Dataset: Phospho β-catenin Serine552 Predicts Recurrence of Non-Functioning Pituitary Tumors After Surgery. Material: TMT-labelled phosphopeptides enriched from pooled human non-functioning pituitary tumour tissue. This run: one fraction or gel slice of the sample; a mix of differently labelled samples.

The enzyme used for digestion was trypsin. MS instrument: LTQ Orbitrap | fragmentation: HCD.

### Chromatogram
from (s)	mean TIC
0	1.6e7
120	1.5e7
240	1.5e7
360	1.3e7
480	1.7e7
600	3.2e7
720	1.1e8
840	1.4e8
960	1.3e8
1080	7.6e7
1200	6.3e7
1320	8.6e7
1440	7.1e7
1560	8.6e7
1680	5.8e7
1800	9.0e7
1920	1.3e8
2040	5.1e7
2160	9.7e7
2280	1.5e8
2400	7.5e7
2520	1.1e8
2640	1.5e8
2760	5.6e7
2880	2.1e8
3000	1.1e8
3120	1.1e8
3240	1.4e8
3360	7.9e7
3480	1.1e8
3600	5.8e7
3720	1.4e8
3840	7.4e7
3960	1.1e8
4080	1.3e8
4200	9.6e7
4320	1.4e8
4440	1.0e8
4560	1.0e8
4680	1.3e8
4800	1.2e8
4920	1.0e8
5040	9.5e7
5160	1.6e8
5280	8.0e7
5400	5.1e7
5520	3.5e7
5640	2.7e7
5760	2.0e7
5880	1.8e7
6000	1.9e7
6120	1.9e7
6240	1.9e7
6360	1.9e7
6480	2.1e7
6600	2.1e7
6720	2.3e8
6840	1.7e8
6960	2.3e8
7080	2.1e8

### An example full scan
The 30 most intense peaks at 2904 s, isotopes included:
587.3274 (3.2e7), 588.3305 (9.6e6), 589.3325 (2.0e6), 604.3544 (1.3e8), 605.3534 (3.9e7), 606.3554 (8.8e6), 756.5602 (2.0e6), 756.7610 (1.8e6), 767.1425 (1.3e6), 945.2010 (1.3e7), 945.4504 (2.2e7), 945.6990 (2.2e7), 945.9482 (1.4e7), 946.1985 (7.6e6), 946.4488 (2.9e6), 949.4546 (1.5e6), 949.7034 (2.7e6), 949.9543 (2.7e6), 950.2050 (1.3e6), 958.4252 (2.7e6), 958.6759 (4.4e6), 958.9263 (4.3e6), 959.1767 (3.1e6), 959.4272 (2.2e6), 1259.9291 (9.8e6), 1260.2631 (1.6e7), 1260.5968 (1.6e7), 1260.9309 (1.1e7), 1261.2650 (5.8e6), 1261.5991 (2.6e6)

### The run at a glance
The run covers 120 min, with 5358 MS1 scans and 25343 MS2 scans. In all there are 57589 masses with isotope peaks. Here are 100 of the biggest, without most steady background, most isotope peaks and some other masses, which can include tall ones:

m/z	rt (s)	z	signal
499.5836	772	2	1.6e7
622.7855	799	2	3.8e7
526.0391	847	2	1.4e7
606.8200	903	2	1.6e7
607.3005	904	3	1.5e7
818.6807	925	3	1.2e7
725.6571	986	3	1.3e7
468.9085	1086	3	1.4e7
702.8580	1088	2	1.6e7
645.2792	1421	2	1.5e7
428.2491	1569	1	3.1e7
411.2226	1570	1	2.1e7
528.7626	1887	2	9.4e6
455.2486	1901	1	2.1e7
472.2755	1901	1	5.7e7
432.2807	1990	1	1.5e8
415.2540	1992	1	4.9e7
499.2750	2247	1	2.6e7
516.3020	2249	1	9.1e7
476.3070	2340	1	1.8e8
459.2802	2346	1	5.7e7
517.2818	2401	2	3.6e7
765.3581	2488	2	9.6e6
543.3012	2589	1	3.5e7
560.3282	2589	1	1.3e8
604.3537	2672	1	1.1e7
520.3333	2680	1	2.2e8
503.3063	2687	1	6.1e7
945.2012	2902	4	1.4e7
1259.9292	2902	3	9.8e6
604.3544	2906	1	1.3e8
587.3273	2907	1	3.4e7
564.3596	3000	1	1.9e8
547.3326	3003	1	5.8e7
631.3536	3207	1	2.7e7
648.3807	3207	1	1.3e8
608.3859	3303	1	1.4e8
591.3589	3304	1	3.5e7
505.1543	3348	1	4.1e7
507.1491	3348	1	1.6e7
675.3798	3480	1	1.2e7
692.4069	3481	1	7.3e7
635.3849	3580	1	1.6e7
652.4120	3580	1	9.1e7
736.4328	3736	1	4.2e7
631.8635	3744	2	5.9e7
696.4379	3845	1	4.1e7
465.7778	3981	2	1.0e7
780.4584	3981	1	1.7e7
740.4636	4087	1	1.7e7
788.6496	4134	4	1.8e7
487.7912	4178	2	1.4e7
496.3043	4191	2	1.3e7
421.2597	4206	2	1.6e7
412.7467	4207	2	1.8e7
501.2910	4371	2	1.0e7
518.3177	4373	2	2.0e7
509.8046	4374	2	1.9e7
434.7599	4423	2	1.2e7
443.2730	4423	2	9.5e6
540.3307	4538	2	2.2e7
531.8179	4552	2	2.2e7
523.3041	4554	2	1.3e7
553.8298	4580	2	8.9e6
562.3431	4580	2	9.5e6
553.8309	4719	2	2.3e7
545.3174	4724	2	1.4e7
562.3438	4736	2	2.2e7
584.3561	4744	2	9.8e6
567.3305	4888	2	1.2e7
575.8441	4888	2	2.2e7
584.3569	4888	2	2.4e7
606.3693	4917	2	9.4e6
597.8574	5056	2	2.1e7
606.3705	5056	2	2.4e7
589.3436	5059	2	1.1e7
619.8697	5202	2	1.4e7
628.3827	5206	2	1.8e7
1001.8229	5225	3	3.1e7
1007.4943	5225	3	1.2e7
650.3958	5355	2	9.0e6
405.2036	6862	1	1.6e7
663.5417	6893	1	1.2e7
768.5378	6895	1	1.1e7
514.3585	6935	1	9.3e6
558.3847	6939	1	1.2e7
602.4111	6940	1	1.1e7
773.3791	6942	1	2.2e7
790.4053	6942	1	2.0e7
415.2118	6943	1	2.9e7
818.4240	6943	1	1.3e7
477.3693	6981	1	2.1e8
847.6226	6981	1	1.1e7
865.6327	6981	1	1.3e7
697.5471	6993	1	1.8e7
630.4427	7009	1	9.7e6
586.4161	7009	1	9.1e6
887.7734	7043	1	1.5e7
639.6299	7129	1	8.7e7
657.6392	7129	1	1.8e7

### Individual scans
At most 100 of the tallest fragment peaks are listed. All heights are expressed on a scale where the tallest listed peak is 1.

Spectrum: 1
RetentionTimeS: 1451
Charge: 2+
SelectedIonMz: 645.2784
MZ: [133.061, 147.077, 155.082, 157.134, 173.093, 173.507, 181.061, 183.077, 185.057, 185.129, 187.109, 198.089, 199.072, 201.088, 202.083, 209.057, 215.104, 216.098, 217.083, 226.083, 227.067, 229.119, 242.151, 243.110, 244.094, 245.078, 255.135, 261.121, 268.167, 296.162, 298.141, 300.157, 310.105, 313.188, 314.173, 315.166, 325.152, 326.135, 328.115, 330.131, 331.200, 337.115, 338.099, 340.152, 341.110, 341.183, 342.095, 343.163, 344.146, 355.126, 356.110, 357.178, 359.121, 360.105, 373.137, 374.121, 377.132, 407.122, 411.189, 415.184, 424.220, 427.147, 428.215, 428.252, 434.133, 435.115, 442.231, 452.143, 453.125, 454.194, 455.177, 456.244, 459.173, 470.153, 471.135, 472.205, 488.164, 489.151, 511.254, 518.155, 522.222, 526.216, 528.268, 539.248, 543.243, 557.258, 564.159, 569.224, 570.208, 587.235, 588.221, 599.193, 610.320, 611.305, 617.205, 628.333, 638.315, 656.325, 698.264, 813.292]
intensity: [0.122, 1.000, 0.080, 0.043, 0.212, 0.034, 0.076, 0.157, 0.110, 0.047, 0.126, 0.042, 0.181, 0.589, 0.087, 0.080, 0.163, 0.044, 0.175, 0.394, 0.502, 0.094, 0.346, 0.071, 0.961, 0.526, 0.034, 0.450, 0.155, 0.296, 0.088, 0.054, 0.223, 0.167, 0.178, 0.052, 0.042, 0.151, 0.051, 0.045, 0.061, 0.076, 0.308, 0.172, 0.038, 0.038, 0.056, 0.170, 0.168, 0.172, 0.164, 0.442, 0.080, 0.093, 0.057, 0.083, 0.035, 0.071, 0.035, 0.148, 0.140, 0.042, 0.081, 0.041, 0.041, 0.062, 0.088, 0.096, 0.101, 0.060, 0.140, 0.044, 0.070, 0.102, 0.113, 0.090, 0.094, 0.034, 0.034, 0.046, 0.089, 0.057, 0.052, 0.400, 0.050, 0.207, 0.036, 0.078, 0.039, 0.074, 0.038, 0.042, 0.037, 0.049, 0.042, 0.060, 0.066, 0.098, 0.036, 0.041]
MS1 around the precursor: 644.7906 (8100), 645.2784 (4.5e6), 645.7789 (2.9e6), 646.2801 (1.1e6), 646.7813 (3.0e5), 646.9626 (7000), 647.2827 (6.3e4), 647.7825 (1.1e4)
Leading candidate: EALQDVEDENQ
Conf.: 0.99
Protein: 14-3-3 protein epsilon (YWHAE, P62258)
Peak labels: 147.077 (y1), 173.093 (a2), 183.077 (b2-18), 201.088 (b2), 243.110 (y2-18), 244.094 (y2-17), 261.121 (y2), 296.162 (b3-18), 313.188 (int ALQ), 314.173 (b3), 326.135 (int DVE-18), 341.110 (int DEN-18), 343.163 (int QDV), 344.146 (int DVE), 356.110 (int EDE-18), 357.178 (int LQD), 359.121 (int DEN), 373.137 (y3-17), 374.121 (int EDE), 424.220 (b4-18), 428.215 (int ALQD), 442.231 (b4), 456.244 (int LQDV), 459.173 (int DVED), 472.205 (int QDVE), 488.164 (y4-17), 539.248 (b5-18), 557.258 (b5), 617.205 (y5-17), 628.333 (a6), 638.315 (b6-18), 656.325 (b6)

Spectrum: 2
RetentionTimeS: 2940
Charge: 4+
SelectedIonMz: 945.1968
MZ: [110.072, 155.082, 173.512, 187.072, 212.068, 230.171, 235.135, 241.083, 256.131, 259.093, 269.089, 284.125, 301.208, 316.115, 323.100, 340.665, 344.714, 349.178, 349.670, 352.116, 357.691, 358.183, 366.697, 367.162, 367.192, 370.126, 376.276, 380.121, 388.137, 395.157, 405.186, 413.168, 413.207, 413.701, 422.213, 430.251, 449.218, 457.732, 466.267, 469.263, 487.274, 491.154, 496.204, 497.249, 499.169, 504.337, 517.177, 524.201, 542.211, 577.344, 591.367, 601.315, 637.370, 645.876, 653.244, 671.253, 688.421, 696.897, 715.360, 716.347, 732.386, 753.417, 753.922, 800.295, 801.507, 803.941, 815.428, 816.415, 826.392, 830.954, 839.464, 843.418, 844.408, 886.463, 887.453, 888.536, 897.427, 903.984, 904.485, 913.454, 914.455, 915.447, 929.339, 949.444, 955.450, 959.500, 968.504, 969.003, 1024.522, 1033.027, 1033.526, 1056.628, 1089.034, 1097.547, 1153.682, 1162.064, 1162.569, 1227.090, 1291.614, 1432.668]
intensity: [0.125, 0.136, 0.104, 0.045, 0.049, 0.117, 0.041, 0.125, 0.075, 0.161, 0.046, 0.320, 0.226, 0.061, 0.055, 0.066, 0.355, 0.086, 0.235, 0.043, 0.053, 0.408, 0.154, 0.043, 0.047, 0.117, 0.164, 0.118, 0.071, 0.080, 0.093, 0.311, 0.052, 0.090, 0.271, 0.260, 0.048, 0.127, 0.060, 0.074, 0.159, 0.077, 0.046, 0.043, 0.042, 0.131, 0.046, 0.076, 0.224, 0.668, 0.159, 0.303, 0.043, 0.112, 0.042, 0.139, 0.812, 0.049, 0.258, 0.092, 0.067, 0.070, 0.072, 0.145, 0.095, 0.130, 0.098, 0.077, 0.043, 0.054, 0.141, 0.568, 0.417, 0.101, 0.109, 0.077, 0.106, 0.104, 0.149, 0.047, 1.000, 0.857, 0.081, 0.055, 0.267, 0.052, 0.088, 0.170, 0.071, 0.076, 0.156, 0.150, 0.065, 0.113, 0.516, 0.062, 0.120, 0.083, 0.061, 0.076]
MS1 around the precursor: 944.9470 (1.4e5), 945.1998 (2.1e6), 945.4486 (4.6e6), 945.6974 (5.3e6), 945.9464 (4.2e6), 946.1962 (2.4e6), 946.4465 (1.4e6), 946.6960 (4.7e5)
Leading candidate: [TMT6plex]-AEGNNQAPGEEEEEEEEATNTHPPASLPSQK[TMT6plex]
Conf.: 0.99
Protein: Chromogranin-A (CHGA, P10645)
Peak labels: 110.072 (H immonium), 155.082 (int PG), 187.072 (int EG), 230.171 (cleaved tag), 241.083 (int EE-18), 256.131 (int PAS), 259.093 (int EE), 284.125 (int PGE), 301.208 (b1), 316.115 (int GEE), 344.714 (y4(2+)), 370.126 (int EEE-18), 376.276 (y1), 388.137 (int EEE), 413.168 (int PGEE), 430.251 (b2), 466.267 (int PPASL), 469.263 (b3-18), 487.274 (b3), 504.337 (y2), 517.177 (int EEEE), 542.211 (int PGEEE), 577.344 (y9(2+)), 591.367 (y3), 601.315 (b4), 645.876 (y10(2+)), 671.253 (int PGEEEE), 688.421 (y4), 715.360 (b5), 753.417 (y12(2+)), 753.922 (y12(2+) 13C), 801.507 (y5), 803.941 (y13(2+)), 815.428 (a6), 826.392 (b6-17), 830.954 (y14-17(2+)), 839.464 (y14(2+)), 843.418 (b6), 886.463 (a7), 888.536 (y6), 897.427 (b7-17), 903.984 (y15(2+)), 904.485 (y15(2+) 13C), 914.455 (b7), 955.450 (y24(3+)), 959.500 (y16-18(2+)), 968.504 (y16(2+)), 969.003 (y16(2+) 13C), 1024.522 (y17-17(2+)), 1033.027 (y17(2+)), 1033.526 (y17(2+) 13C), 1056.628 (y8), 1089.034 (y18-17(2+)), 1097.547 (y18(2+)), 1153.682 (y9), 1162.064 (y19(2+)), 1162.569 (y19(2+) 13C), 1432.668 (y24(2+))

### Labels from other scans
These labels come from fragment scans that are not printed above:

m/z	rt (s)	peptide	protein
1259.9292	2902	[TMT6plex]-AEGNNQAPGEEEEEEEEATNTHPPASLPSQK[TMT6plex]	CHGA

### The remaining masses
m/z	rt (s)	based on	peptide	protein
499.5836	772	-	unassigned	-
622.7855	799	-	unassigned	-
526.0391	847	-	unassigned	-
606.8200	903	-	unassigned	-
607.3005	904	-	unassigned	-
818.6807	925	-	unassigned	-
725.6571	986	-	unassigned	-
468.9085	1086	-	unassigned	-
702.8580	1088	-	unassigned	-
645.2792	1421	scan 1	EALQDVEDENQ	YWHAE
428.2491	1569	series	likely a PEG-type polymer or detergent, one of a series with steps of C2H4O	-
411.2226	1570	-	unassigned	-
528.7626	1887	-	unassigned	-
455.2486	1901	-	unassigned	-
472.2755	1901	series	likely a PEG-type polymer or detergent, one of a series with steps of C2H4O	-
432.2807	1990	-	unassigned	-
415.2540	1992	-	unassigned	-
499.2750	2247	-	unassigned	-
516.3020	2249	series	likely a PEG-type polymer or detergent, one of a series with steps of C2H4O	-
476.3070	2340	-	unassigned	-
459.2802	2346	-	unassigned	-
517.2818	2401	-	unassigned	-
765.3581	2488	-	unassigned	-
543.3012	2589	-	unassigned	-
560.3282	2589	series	likely a PEG-type polymer or detergent, one of a series with steps of C2H4O	-
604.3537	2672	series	likely a PEG-type polymer or detergent, one of a series with steps of C2H4O	-
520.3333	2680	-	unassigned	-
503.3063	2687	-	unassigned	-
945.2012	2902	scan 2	[TMT6plex]-AEGNNQAPGEEEEEEEEATNTHPPASLPSQK[TMT6plex]	CHGA
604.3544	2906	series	likely a PEG-type polymer or detergent, one of a series with steps of C2H4O	-
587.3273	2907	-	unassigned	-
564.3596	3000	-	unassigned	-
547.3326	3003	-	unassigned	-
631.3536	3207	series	likely a PEG-type polymer or detergent, one of a series with steps of C2H4O	-
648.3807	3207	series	likely a PEG-type polymer or detergent, one of a series with steps of C2H4O	-
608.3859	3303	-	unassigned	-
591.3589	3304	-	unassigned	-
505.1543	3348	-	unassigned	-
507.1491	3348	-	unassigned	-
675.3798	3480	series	likely a PEG-type polymer or detergent, one of a series with steps of C2H4O	-
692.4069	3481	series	likely a PEG-type polymer or detergent, one of a series with steps of C2H4O	-
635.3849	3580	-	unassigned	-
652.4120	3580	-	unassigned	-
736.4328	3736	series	likely a PEG-type polymer or detergent, one of a series with steps of C2H4O	-
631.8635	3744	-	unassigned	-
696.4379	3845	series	likely a PEG-type polymer or detergent, one of a series with steps of C2H4O	-
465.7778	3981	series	likely a PEG-type polymer or detergent, one of a series with steps of C2H4O	-
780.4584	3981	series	likely a PEG-type polymer or detergent, one of a series with steps of C2H4O	-
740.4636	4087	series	likely a PEG-type polymer or detergent, one of a series with steps of C2H4O	-
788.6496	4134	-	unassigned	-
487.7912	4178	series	likely a PEG-type polymer or detergent, one of a series with steps of C2H4O	-
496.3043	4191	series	likely a PEG-type polymer or detergent, one of a series with steps of C2H4O	-
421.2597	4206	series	likely a PEG-type polymer or detergent, one of a series with steps of C2H4O	-
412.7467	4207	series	likely a PEG-type polymer or detergent, one of a series with steps of C2H4O	-
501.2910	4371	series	likely a PEG-type polymer or detergent, one of a series with steps of C2H4O	-
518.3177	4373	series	likely a PEG-type polymer or detergent, one of a series with steps of C2H4O	-
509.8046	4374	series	likely a PEG-type polymer or detergent, one of a series with steps of C2H4O	-
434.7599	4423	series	likely a PEG-type polymer or detergent, one of a series with steps of C2H4O	-
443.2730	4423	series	likely a PEG-type polymer or detergent, one of a series with steps of C2H4O	-
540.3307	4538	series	likely a PEG-type polymer or detergent, one of a series with steps of C2H4O	-
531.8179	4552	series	likely a PEG-type polymer or detergent, one of a series with steps of C2H4O	-
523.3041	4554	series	likely a PEG-type polymer or detergent, one of a series with steps of C2H4O	-
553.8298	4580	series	likely a PEG-type polymer or detergent, one of a series with steps of C2H4O	-
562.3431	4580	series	likely a PEG-type polymer or detergent, one of a series with steps of C2H4O	-
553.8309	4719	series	likely a PEG-type polymer or detergent, one of a series with steps of C2H4O	-
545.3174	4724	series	likely a PEG-type polymer or detergent, one of a series with steps of C2H4O	-
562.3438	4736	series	likely a PEG-type polymer or detergent, one of a series with steps of C2H4O	-
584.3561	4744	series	likely a PEG-type polymer or detergent, one of a series with steps of C2H4O	-
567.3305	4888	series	likely a PEG-type polymer or detergent, one of a series with steps of C2H4O	-
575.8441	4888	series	likely a PEG-type polymer or detergent, one of a series with steps of C2H4O	-
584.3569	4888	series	likely a PEG-type polymer or detergent, one of a series with steps of C2H4O	-
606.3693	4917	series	likely a PEG-type polymer or detergent, one of a series with steps of C2H4O	-
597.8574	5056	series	likely a PEG-type polymer or detergent, one of a series with steps of C2H4O	-
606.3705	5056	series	likely a PEG-type polymer or detergent, one of a series with steps of C2H4O	-
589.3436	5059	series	likely a PEG-type polymer or detergent, one of a series with steps of C2H4O	-
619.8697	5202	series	likely a PEG-type polymer or detergent, one of a series with steps of C2H4O	-
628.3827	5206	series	likely a PEG-type polymer or detergent, one of a series with steps of C2H4O	-
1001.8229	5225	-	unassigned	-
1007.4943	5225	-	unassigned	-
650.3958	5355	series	likely a PEG-type polymer or detergent, one of a series with steps of C2H4O	-
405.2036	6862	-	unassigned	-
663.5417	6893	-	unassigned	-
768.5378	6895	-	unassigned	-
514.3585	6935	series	likely a PEG-type polymer or detergent, one of a series with steps of C2H4O	-
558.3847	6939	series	likely a PEG-type polymer or detergent, one of a series with steps of C2H4O	-
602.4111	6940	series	likely a PEG-type polymer or detergent, one of a series with steps of C2H4O	-
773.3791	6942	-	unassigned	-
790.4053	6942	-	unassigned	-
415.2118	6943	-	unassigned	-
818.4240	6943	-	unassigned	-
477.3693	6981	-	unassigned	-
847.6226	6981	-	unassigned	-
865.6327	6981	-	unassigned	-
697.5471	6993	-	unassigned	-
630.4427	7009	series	likely a PEG-type polymer or detergent, one of a series with steps of C2H4O	-
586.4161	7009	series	likely a PEG-type polymer or detergent, one of a series with steps of C2H4O	-
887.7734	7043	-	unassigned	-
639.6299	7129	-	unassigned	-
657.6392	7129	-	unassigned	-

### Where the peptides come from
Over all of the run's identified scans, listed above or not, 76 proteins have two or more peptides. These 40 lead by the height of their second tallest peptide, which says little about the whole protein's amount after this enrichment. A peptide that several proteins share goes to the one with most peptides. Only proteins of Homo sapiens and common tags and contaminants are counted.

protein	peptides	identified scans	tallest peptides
Secretogranin-1 (CHGB, P05060)	19	54	6.5e6 3.8e6 1.1e6
Serine/arginine repetitive matrix protein 2 (SRRM2, Q9UQ35)	23	34	4.3e6 2.6e6 1.8e6
Prothymosin alpha (PTMA, P06454)	4	10	2.4e6 8.9e5 5.7e5
Heat shock 70 kDa protein 1A (HSPA1A, P0DMV8) (or a close relative)	2	12	5.3e6 8.3e5
Bcl-2-associated transcription factor 1 (BCLAF1, Q9NYF8)	4	9	9.5e5 6.8e5 8.0e4
Chromogranin-A (CHGA, P10645)	8	41	1.4e7 5.7e5 4.6e5
Acidic leucine-rich nuclear phosphoprotein 32 family member A (ANP32A, P39687)	2	4	7.1e6 4.8e5
Serine/arginine repetitive matrix protein 1 (SRRM1, Q8IYB3)	12	16	1.5e6 3.9e5 3.5e5
Tubulin alpha-1A chain (TUBA1A, Q71U36) (or a close relative)	4	16	5.7e5 3.8e5 2.0e5
Microtubule-associated protein 1B (MAP1B, P46821)	5	12	5.6e5 3.7e5 3.0e5
14-3-3 protein epsilon (YWHAE, P62258)	3	10	1.5e7 3.7e5 2.8e5
Immunoglobulin gamma-1 heavy chain (P0DOX5) (or a close relative)	4	8	5.2e5 3.5e5 1.1e5
Transcription elongation factor A protein-like 3 (TCEAL3, Q969E4)	4	7	3.1e5 3.1e5 9.8e4
Protein PML (PML, P29590)	2	6	9.7e5 2.7e5
14-3-3 protein zeta/delta (YWHAZ, P63104)	4	6	3.5e5 2.4e5 2.3e5
Ubiquitin carboxyl-terminal hydrolase 39 (USP39, Q53GS9)	4	4	4.0e5 2.4e5 1.4e5
Serine/arginine-rich splicing factor 6 (SRSF6, Q13247)	3	12	4.8e6 2.2e5 1.7e5
Secretogranin-2 (SCG2, P13521)	3	7	4.2e5 2.2e5 6.1e4
MARCKS-related protein (MARCKSL1, P49006)	2	5	6.1e5 2.2e5
Pro-opiomelanocortin (POMC, P01189)	4	13	9.6e5 2.1e5 1.8e5
Heat shock protein HSP 90-alpha (HSP90AA1, P07900)	5	8	5.5e5 2.1e5 6.0e4
14-3-3 protein beta/alpha (YWHAB, P31946)	2	2	3.1e5 1.9e5
Vimentin (VIM, P08670)	5	12	3.9e5 1.7e5 1.4e5
14-3-3 protein theta (YWHAQ, P27348)	2	7	1.0e6 1.7e5
Protein polybromo-1 (PBRM1, Q86U86)	2	2	6.3e5 1.5e5
Albumin (ALB, P02768)	6	11	6.0e5 1.4e5 1.3e5
Fibrinogen beta chain (FGB, P02675)	4	7	9.0e5 1.3e5 5.9e4
Desmin (DES, P17661)	2	3	1.6e5 1.2e5
Protein PBDC1 (PBDC1, Q9BVG4)	2	2	1.5e5 1.2e5
Eukaryotic translation initiation factor 3 subunit B (EIF3B, P55884)	2	2	3.5e5 1.2e5
Calmodulin-1 (CALM1, P0DP23)	2	4	7.1e5 1.1e5
Kinesin-like protein KIF21A (KIF21A, Q7Z4S6)	2	6	2.9e5 1.0e5
Apolipoprotein B-100 (APOB, P04114)	2	2	1.2e5 1.0e5
Collagen alpha-1(VI) chain (COL6A1, P12109)	2	9	1.8e6 9.8e4
Fructose-bisphosphate aldolase A (ALDOA, P04075)	2	8	1.5e5 9.5e4
Transcriptional regulator ATRX (ATRX, P46100)	2	5	4.5e5 9.4e4
Beta-2-syntrophin (SNTB2, Q13425)	2	7	2.4e6 7.8e4
Glycophorin-C (GYPC, P04921)	3	4	8.5e4 7.8e4 4.8e4
Myosin-11 (MYH11, P35749)	2	2	1.1e5 7.7e4
Glyceraldehyde-3-phosphate dehydrogenase (GAPDH, P04406)	3	3	2.4e5 7.6e4 6.1e4